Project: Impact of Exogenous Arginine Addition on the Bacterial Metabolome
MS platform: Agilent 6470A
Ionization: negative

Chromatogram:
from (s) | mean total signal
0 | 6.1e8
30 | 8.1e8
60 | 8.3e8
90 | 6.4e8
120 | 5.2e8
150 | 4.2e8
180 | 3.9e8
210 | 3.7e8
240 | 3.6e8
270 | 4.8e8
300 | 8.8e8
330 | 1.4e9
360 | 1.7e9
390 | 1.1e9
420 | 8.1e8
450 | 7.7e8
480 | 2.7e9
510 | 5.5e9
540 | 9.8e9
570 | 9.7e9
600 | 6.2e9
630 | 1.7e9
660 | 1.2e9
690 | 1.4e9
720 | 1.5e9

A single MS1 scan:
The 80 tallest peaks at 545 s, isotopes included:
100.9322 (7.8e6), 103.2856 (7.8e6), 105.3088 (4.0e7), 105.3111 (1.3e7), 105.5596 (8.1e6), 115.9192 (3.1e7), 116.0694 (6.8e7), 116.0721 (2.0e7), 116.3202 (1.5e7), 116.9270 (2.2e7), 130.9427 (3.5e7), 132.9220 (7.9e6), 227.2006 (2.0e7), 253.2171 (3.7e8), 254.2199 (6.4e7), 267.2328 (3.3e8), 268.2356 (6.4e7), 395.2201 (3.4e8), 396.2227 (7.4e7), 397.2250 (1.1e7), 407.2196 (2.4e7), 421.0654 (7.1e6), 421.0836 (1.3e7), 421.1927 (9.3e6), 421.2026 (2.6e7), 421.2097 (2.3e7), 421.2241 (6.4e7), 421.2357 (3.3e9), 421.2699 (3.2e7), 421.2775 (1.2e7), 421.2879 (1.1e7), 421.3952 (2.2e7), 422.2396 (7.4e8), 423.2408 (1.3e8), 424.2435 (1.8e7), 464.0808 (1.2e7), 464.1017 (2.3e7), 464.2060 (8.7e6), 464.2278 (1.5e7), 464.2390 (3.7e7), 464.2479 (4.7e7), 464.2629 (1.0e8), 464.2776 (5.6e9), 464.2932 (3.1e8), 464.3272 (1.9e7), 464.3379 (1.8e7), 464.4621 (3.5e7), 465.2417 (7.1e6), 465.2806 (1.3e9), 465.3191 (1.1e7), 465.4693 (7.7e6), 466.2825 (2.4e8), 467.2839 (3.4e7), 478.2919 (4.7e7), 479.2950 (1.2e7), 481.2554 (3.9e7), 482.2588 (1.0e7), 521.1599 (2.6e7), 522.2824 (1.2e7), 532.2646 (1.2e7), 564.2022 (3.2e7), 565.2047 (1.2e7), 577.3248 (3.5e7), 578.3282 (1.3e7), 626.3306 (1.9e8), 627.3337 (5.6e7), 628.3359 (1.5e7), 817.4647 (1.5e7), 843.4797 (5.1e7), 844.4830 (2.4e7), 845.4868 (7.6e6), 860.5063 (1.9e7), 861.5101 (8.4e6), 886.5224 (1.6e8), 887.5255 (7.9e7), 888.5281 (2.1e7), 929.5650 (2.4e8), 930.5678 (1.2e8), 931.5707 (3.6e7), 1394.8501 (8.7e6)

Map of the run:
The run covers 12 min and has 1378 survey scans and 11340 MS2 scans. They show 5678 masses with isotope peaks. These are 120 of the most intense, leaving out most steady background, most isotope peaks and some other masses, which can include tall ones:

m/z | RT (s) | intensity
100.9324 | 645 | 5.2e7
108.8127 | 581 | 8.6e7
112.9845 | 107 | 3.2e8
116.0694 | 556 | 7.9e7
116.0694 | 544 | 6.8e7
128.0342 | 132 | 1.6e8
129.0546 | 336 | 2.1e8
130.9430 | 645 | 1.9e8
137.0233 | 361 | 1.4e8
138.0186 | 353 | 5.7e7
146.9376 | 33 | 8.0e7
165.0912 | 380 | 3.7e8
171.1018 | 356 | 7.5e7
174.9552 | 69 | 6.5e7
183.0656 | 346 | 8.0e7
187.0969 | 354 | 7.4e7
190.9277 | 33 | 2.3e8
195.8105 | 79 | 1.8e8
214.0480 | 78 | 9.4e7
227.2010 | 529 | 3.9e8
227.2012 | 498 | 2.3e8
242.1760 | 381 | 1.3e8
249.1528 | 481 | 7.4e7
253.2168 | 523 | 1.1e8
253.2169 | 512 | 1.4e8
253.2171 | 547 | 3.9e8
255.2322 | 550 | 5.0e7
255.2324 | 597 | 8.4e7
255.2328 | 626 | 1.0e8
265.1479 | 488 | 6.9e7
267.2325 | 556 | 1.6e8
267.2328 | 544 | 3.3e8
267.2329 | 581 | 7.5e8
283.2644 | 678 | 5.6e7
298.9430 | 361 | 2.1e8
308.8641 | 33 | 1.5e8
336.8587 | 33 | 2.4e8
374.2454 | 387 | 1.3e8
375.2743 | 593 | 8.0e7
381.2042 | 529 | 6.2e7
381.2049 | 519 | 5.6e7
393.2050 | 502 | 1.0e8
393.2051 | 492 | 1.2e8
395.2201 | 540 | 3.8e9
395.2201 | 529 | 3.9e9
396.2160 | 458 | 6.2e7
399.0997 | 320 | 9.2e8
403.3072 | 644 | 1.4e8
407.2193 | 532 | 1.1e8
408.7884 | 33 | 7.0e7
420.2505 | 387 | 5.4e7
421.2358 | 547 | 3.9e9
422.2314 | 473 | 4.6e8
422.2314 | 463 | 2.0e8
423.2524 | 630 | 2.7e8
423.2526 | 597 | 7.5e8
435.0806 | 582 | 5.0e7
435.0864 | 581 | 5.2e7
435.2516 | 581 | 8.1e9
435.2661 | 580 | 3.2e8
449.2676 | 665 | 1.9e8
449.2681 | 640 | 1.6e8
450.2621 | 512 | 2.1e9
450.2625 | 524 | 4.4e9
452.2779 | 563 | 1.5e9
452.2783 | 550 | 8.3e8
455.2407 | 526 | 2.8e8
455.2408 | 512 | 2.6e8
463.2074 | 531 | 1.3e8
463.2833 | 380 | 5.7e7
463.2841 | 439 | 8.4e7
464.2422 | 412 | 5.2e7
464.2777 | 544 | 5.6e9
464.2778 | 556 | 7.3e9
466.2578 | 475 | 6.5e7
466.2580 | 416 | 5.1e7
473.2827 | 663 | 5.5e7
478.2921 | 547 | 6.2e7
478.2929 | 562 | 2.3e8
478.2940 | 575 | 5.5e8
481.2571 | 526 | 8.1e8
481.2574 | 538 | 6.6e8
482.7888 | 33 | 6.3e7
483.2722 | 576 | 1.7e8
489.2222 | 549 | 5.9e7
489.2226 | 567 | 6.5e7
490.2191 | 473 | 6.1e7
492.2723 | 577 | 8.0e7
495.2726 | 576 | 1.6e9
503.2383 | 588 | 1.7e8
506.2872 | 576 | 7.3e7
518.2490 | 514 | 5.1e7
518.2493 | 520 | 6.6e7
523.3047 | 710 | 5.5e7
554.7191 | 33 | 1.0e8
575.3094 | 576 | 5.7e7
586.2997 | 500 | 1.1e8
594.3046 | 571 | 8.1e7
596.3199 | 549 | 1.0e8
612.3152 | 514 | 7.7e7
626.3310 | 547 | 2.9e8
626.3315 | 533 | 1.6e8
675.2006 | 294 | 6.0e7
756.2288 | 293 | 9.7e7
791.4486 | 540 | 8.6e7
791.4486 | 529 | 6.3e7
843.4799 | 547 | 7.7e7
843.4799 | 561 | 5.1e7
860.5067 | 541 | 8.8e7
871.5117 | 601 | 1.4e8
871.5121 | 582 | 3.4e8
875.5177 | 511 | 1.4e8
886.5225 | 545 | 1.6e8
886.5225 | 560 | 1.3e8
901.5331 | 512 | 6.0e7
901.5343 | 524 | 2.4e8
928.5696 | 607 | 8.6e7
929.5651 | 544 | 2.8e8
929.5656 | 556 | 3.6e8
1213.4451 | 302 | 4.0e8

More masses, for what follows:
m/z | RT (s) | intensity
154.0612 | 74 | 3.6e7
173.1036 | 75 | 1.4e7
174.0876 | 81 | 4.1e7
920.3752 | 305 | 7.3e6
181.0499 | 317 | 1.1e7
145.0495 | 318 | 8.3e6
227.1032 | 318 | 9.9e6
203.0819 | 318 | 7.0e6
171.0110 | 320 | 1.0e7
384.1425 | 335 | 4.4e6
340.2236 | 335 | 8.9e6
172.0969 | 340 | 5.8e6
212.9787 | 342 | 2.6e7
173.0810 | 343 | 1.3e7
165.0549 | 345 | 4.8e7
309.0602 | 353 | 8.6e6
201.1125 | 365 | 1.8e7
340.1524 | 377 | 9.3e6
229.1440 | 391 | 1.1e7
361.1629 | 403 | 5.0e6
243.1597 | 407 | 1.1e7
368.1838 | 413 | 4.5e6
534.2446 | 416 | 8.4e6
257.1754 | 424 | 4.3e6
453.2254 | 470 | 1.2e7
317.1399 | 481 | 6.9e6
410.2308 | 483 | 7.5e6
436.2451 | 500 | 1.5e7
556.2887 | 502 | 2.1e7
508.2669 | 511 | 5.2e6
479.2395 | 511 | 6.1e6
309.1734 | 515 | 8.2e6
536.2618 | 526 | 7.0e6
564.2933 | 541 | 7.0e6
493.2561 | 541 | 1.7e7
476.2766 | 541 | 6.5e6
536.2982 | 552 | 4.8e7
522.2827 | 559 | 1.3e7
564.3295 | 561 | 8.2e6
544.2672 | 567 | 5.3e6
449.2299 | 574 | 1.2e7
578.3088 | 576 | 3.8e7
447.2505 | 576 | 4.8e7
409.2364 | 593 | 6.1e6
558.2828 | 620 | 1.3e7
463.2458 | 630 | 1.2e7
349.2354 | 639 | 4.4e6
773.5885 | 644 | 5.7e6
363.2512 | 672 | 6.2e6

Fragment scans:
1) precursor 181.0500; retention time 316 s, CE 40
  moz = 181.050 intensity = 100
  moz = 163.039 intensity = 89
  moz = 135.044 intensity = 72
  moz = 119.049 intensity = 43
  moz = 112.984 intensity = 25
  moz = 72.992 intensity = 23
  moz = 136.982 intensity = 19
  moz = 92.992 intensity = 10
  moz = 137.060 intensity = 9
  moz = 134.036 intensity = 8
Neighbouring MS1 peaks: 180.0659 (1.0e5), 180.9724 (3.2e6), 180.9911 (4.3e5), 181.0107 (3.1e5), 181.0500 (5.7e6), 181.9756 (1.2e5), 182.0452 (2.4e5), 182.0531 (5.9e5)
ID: C9H10O4, seen as [M-H]-. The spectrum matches Hydroxyphenyllactic acid, O=C(O)C(O)Cc1ccc(O)cc1 (MSI level 2). The isomer 4-Hydroxyphenyllactic acid (CC(O)(C(=O)O)c1ccc(O)cc1) fits about as well. Belongs to Phenylpropanoids and polyketides > Phenylpropanoic acids.
Annotated peaks: 181.050 C9H9O4- precursor; 163.039 C9H7O3- (H2O lost); 135.044 C8H7O2- (CH2O2 lost); 119.049 C8H7O- (CH2O3 lost); 72.992 C2HO3-

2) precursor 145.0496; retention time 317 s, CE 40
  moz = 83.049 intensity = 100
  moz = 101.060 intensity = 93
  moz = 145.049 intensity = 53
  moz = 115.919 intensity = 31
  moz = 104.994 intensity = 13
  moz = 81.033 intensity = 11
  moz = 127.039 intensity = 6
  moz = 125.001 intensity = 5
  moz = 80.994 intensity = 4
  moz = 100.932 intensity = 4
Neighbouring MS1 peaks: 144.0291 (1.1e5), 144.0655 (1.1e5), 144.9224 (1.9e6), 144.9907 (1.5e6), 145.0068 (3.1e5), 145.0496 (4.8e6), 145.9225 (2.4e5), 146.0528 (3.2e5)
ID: C6H10O4, seen as [M-H]-. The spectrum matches adipic acid, O=C(O)CCCCC(=O)O (MSI level 2). (Lipids and lipid-like molecules > Fatty Acyls).
Annotated peaks: 145.049 C6H9O4- precursor; 127.039 C6H7O3- (H2O lost); 101.060 C5H9O2- (CO2 lost); 83.049 C5H7O- (CH2O3 lost); 81.033 C5H5O- (CH2O2 + H2O lost)

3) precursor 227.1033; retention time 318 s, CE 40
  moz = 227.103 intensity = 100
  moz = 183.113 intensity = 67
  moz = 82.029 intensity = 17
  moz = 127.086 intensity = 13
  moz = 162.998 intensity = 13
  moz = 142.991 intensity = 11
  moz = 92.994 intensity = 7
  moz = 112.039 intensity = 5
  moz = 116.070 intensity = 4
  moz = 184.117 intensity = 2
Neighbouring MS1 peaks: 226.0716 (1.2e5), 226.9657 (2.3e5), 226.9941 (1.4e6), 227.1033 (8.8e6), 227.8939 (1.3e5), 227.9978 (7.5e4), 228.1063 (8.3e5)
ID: [M-H]- of C10H16N2O4; probably Pyroglutamylvaline, CC(C)C(NC(=O)C1CCC(=O)N1)C(=O)O or a near isomer. (p = 0.82). Likely class: Carboxylic acids and derivatives.
Annotated peaks: 227.103 C10H15N2O4- precursor; 183.113 C9H15N2O2- (CO2 lost); 127.086 C6H11N2O-; 116.070 C5H10NO2-; 112.039 C5H6NO2-; 82.029 C4H4NO-

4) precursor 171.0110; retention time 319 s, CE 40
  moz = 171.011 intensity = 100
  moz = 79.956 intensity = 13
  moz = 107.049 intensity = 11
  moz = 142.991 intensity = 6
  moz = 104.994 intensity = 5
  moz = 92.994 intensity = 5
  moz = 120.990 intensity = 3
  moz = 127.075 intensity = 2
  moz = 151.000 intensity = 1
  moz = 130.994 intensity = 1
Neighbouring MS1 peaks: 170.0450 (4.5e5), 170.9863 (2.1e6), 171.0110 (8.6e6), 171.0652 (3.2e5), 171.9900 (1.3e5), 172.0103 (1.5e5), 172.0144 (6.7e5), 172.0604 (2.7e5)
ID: [M-H]- of C7H8O3S; best candidate, uncertain: p-Toluenesulfonic acid, Cc1ccc(S(=O)(=O)O)cc1. (p = 0.68). Likely class: Benzene and substituted derivatives.
Annotated peaks: 171.011 C7H7O3S- precursor; 107.049 C7H7O- (O2S lost)
Chance of each structure for C7H8O3S [M-H]-: p-Toluenesulfonic acid, Cc1ccc(S(=O)(=O)O)cc1: 0.68; 2-Methylbenzenesulfonic acid, Cc1ccccc1S(=O)(=O)O: 0.15; 3-methylbenzenesulfonic acid, Cc1cccc(S(=O)(=O)O)c1: 0.07; cyclohepta-1,3,6-triene-1-sulfonic acid, O=S(=O)(O)C1=CC=CCC=C1: 0.03; something else: 0.07

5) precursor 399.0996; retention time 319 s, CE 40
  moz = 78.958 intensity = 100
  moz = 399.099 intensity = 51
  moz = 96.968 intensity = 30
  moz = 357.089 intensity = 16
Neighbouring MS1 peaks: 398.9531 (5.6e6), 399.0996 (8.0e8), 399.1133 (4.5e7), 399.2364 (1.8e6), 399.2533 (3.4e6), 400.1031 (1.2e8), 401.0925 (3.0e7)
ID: Tentatively S-acetylphosphopantotheine, CC(=O)SCCNC(=O)CCNC(=O)C(O)C(C)(C)COP(=O)(O)O or a related isomer (C13H25N2O8PS, [M-H]-). (p = 0.51). Likely class: Carboxylic acids and derivatives.
Annotated peaks: 399.099 C13H24N2O8PS- precursor; 357.089 C11H22N2O7PS- (C2H2O lost); 96.968 H2O4P-; 78.958 O3P-
Chance of each structure for C13H25N2O8PS [M-H]-: S-acetylphosphopantotheine, CC(=O)SCCNC(=O)CCNC(=O)C(O)C(C)(C)COP(=O)(O)O: 0.38; something else: 0.62

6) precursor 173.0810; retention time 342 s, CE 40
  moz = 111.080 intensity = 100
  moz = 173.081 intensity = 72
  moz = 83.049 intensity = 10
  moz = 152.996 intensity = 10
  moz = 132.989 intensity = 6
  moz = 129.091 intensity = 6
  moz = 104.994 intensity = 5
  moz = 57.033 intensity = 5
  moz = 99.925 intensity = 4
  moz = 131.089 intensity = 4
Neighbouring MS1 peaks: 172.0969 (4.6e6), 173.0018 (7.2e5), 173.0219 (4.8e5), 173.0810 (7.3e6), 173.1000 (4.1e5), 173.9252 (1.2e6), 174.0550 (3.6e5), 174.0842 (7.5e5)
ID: Putatively Suberic acid (C8H14O4, [M-H]-): O=C(O)CCCCCCC(=O)O. (Lipids and lipid-like molecules / Fatty Acyls).
Annotated peaks: 173.081 C8H13O4- precursor; 129.091 C7H13O2- (CO2 lost); 111.080 C7H11O- (CH2O3 lost); 83.049 C5H7O- (C3H6O3 lost); 57.033 C3H5O-

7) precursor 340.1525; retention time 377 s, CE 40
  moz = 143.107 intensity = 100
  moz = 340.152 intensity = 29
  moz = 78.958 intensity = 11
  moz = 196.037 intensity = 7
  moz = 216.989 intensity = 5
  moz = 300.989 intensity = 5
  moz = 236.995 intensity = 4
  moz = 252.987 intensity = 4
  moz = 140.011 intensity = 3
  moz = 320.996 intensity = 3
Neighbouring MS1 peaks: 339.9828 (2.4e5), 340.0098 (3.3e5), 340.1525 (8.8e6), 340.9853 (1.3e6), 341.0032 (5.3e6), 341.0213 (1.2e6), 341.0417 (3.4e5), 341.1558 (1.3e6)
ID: [M-H]- of LPE 8:0, C13H28NO7P. (p = 0.93).
Annotated peaks: 340.152 C13H27NO7P- precursor; 196.037 C5H11NO5P-; 143.107 C8H15O2-; 78.958 O3P-

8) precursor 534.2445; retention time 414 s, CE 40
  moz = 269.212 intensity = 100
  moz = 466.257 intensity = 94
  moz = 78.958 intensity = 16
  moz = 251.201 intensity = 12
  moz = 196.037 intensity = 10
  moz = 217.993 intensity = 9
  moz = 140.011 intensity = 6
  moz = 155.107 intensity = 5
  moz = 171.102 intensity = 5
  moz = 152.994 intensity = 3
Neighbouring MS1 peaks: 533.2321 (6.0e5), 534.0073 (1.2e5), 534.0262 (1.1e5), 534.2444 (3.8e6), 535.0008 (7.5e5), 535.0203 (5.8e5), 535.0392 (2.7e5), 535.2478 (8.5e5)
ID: Likely the lipid PE 16:0 (C21H42NO8P, [M-H+HCOONa]-). This ion alone may not settle the call. (p = 0.81).
Annotated peaks: 466.257 C21H41NO8P- (CHNaO2 lost); 269.212 C16H29O3-; 251.201 C16H27O2-; 171.102 C9H15O3-; 155.107 C9H15O2-; 78.958 O3P-

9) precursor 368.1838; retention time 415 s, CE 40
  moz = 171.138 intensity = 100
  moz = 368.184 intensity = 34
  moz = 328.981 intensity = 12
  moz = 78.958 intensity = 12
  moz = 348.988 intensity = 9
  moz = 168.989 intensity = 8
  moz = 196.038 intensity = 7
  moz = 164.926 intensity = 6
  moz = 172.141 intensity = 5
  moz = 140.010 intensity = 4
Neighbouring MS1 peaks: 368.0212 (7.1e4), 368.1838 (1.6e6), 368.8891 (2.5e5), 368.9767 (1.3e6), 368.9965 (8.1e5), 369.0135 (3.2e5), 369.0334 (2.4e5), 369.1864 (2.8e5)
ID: [M-H]- of LPE 10:0, C15H32NO7P (rule-based lipid annotation).
Annotated peaks: 368.184 C15H31NO7P- precursor; 196.038 C5H11NO5P-; 171.138 C10H19O2-; 140.010 C2H7NO4P-; 78.958 O3P-

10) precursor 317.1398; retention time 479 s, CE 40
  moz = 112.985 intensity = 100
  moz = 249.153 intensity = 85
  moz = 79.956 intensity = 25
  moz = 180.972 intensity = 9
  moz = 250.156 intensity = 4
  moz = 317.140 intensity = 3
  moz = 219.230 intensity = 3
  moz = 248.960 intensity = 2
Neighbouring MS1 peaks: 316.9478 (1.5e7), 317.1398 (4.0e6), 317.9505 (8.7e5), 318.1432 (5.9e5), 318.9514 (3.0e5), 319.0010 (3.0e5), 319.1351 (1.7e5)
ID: Tentatively 1-dodecanesulfonic acid, CCCCCCCCCCCCS(=O)(=O)O or a related isomer (C12H26O3S, [M-H+HCOONa]-). (p = 0.68) Likely class: Organic sulfonic acids and derivatives. This ion alone may not settle the call. The spectrum may be mixed.
Annotated peaks: 317.140 C13H26NaO5S- precursor; 249.153 C12H25O3S- (CHNaO2 lost); 112.985 C2H2NaO4-

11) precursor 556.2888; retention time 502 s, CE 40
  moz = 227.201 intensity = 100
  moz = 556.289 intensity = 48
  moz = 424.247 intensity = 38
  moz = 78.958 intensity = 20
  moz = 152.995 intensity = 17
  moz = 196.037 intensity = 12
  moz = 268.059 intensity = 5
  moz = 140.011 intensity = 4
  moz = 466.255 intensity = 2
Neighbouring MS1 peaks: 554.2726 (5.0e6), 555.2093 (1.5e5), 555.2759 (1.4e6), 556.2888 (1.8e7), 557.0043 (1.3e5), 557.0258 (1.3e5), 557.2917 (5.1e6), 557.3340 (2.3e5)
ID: A weak lead: LPS 16:0, C22H44NO9P, [M+CH3COO]-. This ion alone may not settle the call. (p = 0.64).
Annotated peaks: 556.289 C24H47NO11P- precursor; 424.247 C19H39NO7P-; 227.201 C14H27O2-; 196.037 C5H11NO5P-; 152.995 C3H6O5P-; 78.958 O3P-

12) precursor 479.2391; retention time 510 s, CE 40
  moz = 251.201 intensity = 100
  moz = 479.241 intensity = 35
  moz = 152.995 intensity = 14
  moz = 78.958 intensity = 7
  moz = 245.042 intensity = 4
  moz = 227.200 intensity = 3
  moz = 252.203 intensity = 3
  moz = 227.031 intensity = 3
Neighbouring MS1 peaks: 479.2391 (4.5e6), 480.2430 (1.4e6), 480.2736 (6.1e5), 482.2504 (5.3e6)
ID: [M-H]- of LPG 16:2, C22H41O9P (rule-based lipid annotation).
Annotated peaks: 479.241 C22H40O9P- precursor; 251.201 C16H27O2-; 152.995 C3H6O5P-; 78.958 O3P-

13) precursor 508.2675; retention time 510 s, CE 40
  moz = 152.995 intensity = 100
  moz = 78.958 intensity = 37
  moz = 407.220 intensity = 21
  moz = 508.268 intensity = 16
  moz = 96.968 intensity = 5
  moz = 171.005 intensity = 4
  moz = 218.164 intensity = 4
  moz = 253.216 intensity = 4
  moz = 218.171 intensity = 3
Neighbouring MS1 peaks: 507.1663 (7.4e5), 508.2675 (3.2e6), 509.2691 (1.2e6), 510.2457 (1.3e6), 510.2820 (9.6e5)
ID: Likely the lipid LPS 17:1 (C23H44NO9P, [M-H]-). (p = 0.88).
Annotated peaks: 508.268 C23H43NO9P- precursor; 407.220 C19H36O7P-; 152.995 C3H6O5P-; 96.968 H2O4P-; 78.958 O3P-

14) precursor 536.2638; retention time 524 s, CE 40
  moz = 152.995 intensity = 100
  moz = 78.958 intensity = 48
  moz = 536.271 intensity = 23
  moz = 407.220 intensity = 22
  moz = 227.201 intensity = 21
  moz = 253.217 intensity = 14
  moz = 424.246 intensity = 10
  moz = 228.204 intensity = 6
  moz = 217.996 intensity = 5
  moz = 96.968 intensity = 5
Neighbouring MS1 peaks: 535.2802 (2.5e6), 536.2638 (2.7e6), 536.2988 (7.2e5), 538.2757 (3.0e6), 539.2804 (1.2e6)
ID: Likely the lipid PS 18:1 (C24H44NO10P, [M-H]-). (p = 0.87).
Annotated peaks: 424.246 C19H39NO7P-; 407.220 C19H36O7P-; 253.217 C16H29O2-; 227.201 C14H27O2-; 152.995 C3H6O5P-; 96.968 H2O4P-; 78.958 O3P-

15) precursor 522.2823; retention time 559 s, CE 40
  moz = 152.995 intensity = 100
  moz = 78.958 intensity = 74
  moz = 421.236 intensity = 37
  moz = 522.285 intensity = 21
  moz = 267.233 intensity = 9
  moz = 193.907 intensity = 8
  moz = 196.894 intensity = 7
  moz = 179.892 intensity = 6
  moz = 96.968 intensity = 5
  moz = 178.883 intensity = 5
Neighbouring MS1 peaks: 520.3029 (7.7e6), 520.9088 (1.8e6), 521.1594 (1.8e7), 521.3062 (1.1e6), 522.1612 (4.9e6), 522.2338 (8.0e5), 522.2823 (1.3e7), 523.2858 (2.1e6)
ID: [M-H]- of LPS 18:1, C24H46NO9P. (p = 0.96).
Annotated peaks: 522.285 C24H45NO9P- precursor; 267.233 C17H31O2-; 152.995 C3H6O5P-; 96.968 H2O4P-; 78.958 O3P-

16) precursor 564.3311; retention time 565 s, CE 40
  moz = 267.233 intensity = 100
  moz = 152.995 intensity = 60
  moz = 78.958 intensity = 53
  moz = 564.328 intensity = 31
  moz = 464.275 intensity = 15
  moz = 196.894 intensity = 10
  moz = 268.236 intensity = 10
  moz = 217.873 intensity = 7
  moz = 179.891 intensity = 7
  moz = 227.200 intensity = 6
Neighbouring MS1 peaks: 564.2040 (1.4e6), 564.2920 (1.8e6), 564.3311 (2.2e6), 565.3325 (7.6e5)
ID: Likely the lipid LPS 21:1 (C27H52NO9P, [M-H]-). (p = 0.79) The spectrum may be mixed.
Annotated peaks: 564.328 C27H51NO9P- precursor; 464.275 C22H43NO7P-; 267.233 C17H31O2-; 227.200 C14H27O2-; 152.995 C3H6O5P-; 78.958 O3P-

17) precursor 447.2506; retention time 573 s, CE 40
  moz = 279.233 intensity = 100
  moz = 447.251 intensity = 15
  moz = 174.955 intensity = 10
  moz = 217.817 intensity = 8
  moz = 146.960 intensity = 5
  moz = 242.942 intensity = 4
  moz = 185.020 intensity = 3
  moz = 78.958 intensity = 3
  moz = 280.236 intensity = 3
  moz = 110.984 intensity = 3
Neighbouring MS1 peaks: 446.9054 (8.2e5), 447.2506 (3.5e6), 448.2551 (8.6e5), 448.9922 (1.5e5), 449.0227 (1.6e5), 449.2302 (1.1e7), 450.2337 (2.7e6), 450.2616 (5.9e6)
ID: Tentatively CCCCCC=CCC=CCCCCCCCC(=O)OCC(O)COP(=O)(O)OC or a related isomer (C22H41O7P, [M-H]-). (p = 0.54). Likely class: Glycerophospholipids.
Annotated peaks: 447.251 C22H40O7P- precursor; 279.233 C18H31O2-

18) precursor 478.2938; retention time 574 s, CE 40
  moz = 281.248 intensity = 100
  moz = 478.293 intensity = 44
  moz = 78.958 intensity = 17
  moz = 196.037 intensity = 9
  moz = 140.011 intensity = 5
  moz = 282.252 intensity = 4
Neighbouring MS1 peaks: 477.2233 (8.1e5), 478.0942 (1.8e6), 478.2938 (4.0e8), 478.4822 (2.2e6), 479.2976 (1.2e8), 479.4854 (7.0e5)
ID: Lipid: LPE 18:1 (C23H46NO7P, [M-H]-). Double-bond position and branching are not determined.
Annotated peaks: 478.293 C23H45NO7P- precursor; 281.248 C18H33O2-; 196.037 C5H11NO5P-; 140.011 C2H7NO4P-; 78.958 O3P-

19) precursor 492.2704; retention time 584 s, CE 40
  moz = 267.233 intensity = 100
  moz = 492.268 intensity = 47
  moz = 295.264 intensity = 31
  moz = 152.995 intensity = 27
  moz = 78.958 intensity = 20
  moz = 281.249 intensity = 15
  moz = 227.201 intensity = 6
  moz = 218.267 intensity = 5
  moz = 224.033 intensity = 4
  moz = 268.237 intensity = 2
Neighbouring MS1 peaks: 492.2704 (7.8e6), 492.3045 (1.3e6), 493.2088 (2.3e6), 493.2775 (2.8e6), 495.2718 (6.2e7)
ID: Tentatively CCCCCCC=CCCCCCCCC(=O)OCC(O)COP(=O)(O)OCCNC(C)=O or a related isomer (C23H44NO8P, [M-H]-). (p = 0.51). Likely class: Glycerophospholipids.
Annotated peaks: 492.268 C23H43NO8P- precursor; 295.264 C19H35O2-; 281.249 C18H33O2-; 267.233 C17H31O2-; 227.201 C14H27O2-; 152.995 C3H6O5P-; 78.958 O3P-

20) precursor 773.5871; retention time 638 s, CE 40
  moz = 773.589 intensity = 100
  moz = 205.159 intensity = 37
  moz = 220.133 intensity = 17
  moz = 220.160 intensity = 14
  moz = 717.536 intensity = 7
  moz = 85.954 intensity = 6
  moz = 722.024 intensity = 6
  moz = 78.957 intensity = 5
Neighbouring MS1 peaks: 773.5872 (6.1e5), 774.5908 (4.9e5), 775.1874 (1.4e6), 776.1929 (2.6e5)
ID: [M-H]- of C54H78O3; best candidate, uncertain: Irganox 1330, Cc1c(Cc2cc(C(C)(C)C)c(O)c(C(C)(C)C)c2)c(C)c(Cc2cc(C(C)(C)C)c(O)c(C(C)(C)C)c2)c(C)c1Cc1cc(C(C)(C)C)c(O)c(C(C)(C)C)c1.

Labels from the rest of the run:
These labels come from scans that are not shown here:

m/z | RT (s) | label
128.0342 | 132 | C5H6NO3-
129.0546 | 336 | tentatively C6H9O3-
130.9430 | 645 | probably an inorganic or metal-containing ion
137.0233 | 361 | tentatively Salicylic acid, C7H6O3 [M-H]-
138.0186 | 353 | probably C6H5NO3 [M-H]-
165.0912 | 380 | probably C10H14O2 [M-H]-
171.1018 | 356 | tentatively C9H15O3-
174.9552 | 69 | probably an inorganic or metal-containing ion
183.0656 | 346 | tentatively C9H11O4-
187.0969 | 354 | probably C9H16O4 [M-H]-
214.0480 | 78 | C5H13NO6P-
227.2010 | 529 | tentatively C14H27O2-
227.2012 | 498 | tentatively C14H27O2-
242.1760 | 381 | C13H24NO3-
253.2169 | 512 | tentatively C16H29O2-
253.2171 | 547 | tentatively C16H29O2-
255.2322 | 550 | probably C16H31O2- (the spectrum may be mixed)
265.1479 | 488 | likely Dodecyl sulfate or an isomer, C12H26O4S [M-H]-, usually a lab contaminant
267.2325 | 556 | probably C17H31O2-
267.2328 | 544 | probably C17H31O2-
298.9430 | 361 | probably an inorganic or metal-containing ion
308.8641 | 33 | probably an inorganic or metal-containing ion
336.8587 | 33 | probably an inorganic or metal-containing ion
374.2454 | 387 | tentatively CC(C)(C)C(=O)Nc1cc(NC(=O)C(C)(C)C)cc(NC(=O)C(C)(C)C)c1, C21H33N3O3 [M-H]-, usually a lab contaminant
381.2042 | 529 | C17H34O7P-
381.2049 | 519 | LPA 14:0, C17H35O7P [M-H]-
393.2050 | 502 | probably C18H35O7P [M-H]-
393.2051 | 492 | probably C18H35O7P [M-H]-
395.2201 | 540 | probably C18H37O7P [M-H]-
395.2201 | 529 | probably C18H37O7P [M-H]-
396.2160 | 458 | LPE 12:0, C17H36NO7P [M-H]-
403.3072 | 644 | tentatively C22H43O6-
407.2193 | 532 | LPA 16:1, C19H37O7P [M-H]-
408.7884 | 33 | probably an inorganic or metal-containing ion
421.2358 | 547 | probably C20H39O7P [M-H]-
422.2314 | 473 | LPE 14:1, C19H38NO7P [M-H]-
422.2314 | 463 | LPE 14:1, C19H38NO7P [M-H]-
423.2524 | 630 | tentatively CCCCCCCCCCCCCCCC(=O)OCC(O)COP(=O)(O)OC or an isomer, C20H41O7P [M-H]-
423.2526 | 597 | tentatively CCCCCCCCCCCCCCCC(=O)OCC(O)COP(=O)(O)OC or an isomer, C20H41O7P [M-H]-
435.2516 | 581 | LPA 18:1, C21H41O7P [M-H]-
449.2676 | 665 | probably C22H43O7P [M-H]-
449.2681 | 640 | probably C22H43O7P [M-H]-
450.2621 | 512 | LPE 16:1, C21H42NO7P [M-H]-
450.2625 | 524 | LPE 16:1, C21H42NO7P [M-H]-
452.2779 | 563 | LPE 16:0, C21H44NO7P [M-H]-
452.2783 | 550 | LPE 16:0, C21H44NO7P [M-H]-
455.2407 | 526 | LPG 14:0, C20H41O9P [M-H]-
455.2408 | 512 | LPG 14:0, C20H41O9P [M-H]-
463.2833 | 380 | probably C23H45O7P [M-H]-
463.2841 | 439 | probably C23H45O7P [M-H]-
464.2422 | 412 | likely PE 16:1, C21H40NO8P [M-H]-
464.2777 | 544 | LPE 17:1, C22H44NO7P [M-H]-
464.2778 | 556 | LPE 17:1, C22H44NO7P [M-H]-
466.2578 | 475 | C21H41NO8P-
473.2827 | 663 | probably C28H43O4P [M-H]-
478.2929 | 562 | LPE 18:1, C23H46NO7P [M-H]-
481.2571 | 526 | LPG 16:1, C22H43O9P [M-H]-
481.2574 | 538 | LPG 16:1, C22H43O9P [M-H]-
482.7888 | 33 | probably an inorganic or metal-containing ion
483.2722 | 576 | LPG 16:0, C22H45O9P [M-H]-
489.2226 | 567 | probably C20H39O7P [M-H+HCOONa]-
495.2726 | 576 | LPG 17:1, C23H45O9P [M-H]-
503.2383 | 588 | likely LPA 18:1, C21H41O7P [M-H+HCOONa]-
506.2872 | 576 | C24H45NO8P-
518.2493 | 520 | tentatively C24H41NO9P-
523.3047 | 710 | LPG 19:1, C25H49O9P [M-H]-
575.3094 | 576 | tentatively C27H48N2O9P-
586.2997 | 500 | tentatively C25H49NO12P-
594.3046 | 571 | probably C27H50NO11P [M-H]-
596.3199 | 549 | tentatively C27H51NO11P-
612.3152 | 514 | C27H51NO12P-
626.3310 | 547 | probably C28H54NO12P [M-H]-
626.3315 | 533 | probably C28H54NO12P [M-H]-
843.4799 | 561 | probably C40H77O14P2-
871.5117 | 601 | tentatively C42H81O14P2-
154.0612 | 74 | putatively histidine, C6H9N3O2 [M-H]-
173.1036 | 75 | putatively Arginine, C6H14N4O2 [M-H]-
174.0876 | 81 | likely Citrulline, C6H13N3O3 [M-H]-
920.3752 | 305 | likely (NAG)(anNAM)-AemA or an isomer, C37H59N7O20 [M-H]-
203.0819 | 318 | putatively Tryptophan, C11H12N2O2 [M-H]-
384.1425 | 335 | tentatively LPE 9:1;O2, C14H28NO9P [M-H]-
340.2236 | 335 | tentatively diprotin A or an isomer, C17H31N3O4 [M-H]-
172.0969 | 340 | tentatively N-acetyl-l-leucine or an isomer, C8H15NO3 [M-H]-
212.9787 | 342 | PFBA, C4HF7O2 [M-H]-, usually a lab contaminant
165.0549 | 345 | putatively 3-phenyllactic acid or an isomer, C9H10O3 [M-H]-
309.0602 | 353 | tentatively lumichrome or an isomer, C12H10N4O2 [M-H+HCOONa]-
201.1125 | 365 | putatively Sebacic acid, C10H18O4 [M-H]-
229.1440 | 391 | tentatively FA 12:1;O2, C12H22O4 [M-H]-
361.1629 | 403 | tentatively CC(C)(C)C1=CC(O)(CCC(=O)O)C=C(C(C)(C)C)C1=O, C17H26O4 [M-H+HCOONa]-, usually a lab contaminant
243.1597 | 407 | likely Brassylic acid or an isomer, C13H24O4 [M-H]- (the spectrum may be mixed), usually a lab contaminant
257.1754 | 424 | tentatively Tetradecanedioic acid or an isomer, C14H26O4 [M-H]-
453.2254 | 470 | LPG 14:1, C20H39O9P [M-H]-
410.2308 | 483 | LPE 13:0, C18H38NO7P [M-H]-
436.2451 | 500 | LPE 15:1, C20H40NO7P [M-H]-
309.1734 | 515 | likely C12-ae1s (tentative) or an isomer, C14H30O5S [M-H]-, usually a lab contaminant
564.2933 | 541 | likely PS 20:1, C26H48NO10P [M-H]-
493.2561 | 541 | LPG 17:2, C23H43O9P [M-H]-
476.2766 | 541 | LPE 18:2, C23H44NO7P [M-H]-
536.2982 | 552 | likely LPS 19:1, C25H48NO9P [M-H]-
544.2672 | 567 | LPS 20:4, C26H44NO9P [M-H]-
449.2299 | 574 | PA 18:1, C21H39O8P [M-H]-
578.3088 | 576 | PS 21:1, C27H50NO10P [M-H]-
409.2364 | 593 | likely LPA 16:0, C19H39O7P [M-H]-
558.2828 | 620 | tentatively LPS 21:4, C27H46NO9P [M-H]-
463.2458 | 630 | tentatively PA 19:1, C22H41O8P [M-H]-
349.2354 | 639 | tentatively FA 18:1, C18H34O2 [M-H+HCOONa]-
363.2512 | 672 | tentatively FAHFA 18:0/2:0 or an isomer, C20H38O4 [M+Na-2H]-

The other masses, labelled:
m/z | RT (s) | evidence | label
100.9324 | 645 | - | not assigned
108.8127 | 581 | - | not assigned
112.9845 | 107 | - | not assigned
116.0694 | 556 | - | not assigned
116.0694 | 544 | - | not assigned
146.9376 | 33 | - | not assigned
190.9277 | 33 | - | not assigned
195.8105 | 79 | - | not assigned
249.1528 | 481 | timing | probably [M-H]- of the molecule that gives 317.1399 (tentatively 1-dodecanesulfonic acid or an isomer), usually a lab contaminant
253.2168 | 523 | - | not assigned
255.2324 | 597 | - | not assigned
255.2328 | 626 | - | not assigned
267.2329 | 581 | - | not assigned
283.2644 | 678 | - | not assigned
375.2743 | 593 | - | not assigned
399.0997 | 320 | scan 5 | tentatively S-acetylphosphopantotheine or an isomer, C13H25N2O8PS [M-H]-
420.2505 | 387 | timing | probably [M+HCOO]- of the molecule that gives 374.2454 (C21H33N3O3), usually a lab contaminant
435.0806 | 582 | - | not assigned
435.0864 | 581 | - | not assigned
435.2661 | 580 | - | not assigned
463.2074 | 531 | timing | probably [M-H+HCOONa]- of the molecule that gives 395.2201 (C18H37O7P)
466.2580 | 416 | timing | probably [M-H]- of the molecule that gives 534.2446 (likely PE 16:0)
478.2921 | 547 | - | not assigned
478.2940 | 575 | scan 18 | LPE 18:1, C23H46NO7P [M-H]-
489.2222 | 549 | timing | probably [M-H+HCOONa]- of the molecule that gives 421.2358 (C20H39O7P)
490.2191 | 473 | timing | probably [M-H+HCOONa]- of the molecule that gives 422.2314 (LPE 14:1)
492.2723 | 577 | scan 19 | tentatively CCCCCCC=CCCCCCCCC(=O)OCC(O)COP(=O)(O)OCCNC(C)=O or an isomer, C23H44NO8P [M-H]-
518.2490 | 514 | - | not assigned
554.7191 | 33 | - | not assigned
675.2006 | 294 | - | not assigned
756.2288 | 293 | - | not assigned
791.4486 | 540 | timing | probably [2M-H]- of the molecule that gives 395.2201 (C18H37O7P)
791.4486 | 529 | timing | probably [2M-H]- of the molecule that gives 395.2201 (C18H37O7P)
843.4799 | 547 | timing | probably [2M-H]- of the molecule that gives 421.2358 (C20H39O7P)
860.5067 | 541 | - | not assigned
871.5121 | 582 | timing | probably [2M-H]- of the molecule that gives 435.2516 (LPA 18:1)
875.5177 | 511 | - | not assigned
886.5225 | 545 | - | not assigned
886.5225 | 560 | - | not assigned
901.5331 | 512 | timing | probably [2M-H]- of the molecule that gives 450.2621 (LPE 16:1)
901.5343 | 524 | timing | probably [2M-H]- of the molecule that gives 450.2625 (LPE 16:1)
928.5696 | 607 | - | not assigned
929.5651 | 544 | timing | probably [2M-H]- of the molecule that gives 464.2777 (LPE 17:1)
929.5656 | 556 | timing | probably [2M-H]- of the molecule that gives 464.2778 (LPE 17:1)
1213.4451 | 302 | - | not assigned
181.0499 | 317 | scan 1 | putatively Hydroxyphenyllactic acid or an isomer, C9H10O4 [M-H]-
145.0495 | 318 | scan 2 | putatively adipic acid, C6H10O4 [M-H]-
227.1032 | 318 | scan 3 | likely Pyroglutamylvaline or an isomer, C10H16N2O4 [M-H]-
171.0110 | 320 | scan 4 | tentatively p-Toluenesulfonic acid, C7H8O3S [M-H]-, usually a lab contaminant
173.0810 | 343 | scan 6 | putatively Suberic acid, C8H14O4 [M-H]-
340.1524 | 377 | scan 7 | LPE 8:0, C13H28NO7P [M-H]-, often an added standard
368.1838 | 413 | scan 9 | LPE 10:0, C15H32NO7P [M-H]-
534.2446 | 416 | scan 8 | likely PE 16:0, C21H42NO8P [M-H+HCOONa]-
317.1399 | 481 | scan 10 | tentatively 1-dodecanesulfonic acid or an isomer, C12H26O3S [M-H+HCOONa]- (the spectrum may be mixed), usually a lab contaminant
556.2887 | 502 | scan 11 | tentatively LPS 16:0, C22H44NO9P [M+CH3COO]-
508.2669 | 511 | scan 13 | likely LPS 17:1, C23H44NO9P [M-H]-
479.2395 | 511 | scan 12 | LPG 16:2, C22H41O9P [M-H]-
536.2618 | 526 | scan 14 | likely PS 18:1, C24H44NO10P [M-H]-
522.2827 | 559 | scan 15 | LPS 18:1, C24H46NO9P [M-H]-
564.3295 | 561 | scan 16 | likely LPS 21:1, C27H52NO9P [M-H]- (the spectrum may be mixed)
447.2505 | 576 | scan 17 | tentatively CCCCCC=CCC=CCCCCCCCC(=O)OCC(O)COP(=O)(O)OC or an isomer, C22H41O7P [M-H]-
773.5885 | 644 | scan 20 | tentatively Irganox 1330, C54H78O3 [M-H]-, usually a lab contaminant

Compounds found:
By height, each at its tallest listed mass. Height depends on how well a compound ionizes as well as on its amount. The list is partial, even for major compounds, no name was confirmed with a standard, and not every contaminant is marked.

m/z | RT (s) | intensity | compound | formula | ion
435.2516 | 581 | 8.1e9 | LPA 18:1 | C21H41O7P | [M-H]-
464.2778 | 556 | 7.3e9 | LPE 17:1 | C22H44NO7P | [M-H]-
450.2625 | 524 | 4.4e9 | LPE 16:1 | C21H42NO7P | [M-H]-
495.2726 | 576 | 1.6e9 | LPG 17:1 | C23H45O9P | [M-H]-
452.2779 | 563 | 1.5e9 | LPE 16:0 | C21H44NO7P | [M-H]-
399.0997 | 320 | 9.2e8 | tentatively S-acetylphosphopantotheine or an isomer | C13H25N2O8PS | [M-H]-
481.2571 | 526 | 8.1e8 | LPG 16:1 | C22H43O9P | [M-H]-
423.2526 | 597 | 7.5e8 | tentatively CCCCCCCCCCCCCCCC(=O)OCC(O)COP(=O)(O)OC or an isomer | C20H41O7P | [M-H]-
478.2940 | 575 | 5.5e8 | LPE 18:1 | C23H46NO7P | [M-H]-
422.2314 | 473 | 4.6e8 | LPE 14:1 | C19H38NO7P | [M-H]-
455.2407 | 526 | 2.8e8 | LPG 14:0 | C20H41O9P | [M-H]-
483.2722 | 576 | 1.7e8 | LPG 16:0 | C22H45O9P | [M-H]-
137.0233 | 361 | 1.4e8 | tentatively Salicylic acid | C7H6O3 | [M-H]-
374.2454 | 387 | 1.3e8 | tentatively CC(C)(C)C(=O)Nc1cc(NC(=O)C(C)(C)C)cc(NC(=O)C(C)(C)C)c1, usually a lab contaminant | C21H33N3O3 | [M-H]-
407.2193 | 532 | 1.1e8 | LPA 16:1 | C19H37O7P | [M-H]-
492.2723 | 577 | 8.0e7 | tentatively CCCCCCC=CCCCCCCCC(=O)OCC(O)COP(=O)(O)OCCNC(C)=O or an isomer | C23H44NO8P | [M-H]-
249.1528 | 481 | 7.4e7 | tentatively 1-dodecanesulfonic acid or an isomer (the spectrum may be mixed), usually a lab contaminant | C12H26O3S | probably [M-H]-
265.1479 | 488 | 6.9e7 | likely Dodecyl sulfate or an isomer, usually a lab contaminant | C12H26O4S | [M-H]-
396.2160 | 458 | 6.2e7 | LPE 12:0 | C17H36NO7P | [M-H]-
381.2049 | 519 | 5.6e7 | LPA 14:0 | C17H35O7P | [M-H]-
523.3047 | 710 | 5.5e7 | LPG 19:1 | C25H49O9P | [M-H]-
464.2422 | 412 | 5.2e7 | likely PE 16:1 | C21H40NO8P | [M-H]-
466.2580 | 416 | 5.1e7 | likely PE 16:0 | C21H42NO8P | probably [M-H]-
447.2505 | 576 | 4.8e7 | tentatively CCCCCC=CCC=CCCCCCCCC(=O)OCC(O)COP(=O)(O)OC or an isomer | C22H41O7P | [M-H]-
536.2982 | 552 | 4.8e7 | likely LPS 19:1 | C25H48NO9P | [M-H]-
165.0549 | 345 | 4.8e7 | putatively 3-phenyllactic acid or an isomer | C9H10O3 | [M-H]-
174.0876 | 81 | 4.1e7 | likely Citrulline | C6H13N3O3 | [M-H]-
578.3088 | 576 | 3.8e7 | PS 21:1 | C27H50NO10P | [M-H]-
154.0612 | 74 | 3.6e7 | putatively histidine | C6H9N3O2 | [M-H]-
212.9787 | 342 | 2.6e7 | PFBA, usually a lab contaminant | C4HF7O2 | [M-H]-
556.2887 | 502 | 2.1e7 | tentatively LPS 16:0 | C22H44NO9P | [M+CH3COO]-
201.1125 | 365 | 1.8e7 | putatively Sebacic acid | C10H18O4 | [M-H]-
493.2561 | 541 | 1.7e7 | LPG 17:2 | C23H43O9P | [M-H]-
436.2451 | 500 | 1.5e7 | LPE 15:1 | C20H40NO7P | [M-H]-
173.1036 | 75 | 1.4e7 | putatively Arginine | C6H14N4O2 | [M-H]-
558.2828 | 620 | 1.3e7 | tentatively LPS 21:4 | C27H46NO9P | [M-H]-
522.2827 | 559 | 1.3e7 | LPS 18:1 | C24H46NO9P | [M-H]-
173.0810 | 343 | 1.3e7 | putatively Suberic acid | C8H14O4 | [M-H]-
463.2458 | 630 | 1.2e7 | tentatively PA 19:1 | C22H41O8P | [M-H]-
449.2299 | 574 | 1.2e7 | PA 18:1 | C21H39O8P | [M-H]-
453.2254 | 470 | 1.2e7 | LPG 14:1 | C20H39O9P | [M-H]-
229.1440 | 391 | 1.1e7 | tentatively FA 12:1;O2 | C12H22O4 | [M-H]-
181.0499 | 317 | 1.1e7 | putatively Hydroxyphenyllactic acid or an isomer | C9H10O4 | [M-H]-
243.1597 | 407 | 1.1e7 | likely Brassylic acid or an isomer (the spectrum may be mixed), usually a lab contaminant | C13H24O4 | [M-H]-
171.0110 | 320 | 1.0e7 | tentatively p-Toluenesulfonic acid, usually a lab contaminant | C7H8O3S | [M-H]-
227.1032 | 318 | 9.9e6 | likely Pyroglutamylvaline or an isomer | C10H16N2O4 | [M-H]-
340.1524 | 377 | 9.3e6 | LPE 8:0, often an added standard | C13H28NO7P | [M-H]-
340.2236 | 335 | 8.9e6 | tentatively diprotin A or an isomer | C17H31N3O4 | [M-H]-
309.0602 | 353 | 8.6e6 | tentatively lumichrome or an isomer | C12H10N4O2 | [M-H+HCOONa]-
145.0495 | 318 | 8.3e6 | putatively adipic acid | C6H10O4 | [M-H]-
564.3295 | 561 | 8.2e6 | likely LPS 21:1 (the spectrum may be mixed) | C27H52NO9P | [M-H]-
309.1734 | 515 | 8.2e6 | likely C12-ae1s (tentative) or an isomer, usually a lab contaminant | C14H30O5S | [M-H]-
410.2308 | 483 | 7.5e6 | LPE 13:0 | C18H38NO7P | [M-H]-
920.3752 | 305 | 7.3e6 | likely (NAG)(anNAM)-AemA or an isomer | C37H59N7O20 | [M-H]-
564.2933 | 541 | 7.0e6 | likely PS 20:1 | C26H48NO10P | [M-H]-
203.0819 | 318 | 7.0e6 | putatively Tryptophan | C11H12N2O2 | [M-H]-
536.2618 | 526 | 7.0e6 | likely PS 18:1 | C24H44NO10P | [M-H]-
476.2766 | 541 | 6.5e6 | LPE 18:2 | C23H44NO7P | [M-H]-
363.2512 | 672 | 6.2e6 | tentatively FAHFA 18:0/2:0 or an isomer | C20H38O4 | [M+Na-2H]-
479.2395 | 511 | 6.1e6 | LPG 16:2 | C22H41O9P | [M-H]-
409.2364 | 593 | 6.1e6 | likely LPA 16:0 | C19H39O7P | [M-H]-
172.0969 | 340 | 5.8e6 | tentatively N-acetyl-l-leucine or an isomer | C8H15NO3 | [M-H]-
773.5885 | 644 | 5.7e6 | tentatively Irganox 1330, usually a lab contaminant | C54H78O3 | [M-H]-
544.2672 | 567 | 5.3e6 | LPS 20:4 | C26H44NO9P | [M-H]-
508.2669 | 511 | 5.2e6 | likely LPS 17:1 | C23H44NO9P | [M-H]-
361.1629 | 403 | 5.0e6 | tentatively CC(C)(C)C1=CC(O)(CCC(=O)O)C=C(C(C)(C)C)C1=O, usually a lab contaminant | C17H26O4 | [M-H+HCOONa]-
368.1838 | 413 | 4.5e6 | LPE 10:0 | C15H32NO7P | [M-H]-
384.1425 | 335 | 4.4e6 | tentatively LPE 9:1;O2 | C14H28NO9P | [M-H]-
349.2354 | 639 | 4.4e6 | tentatively FA 18:1 | C18H34O2 | [M-H+HCOONa]-
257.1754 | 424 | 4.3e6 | tentatively Tetradecanedioic acid or an isomer | C14H26O4 | [M-H]-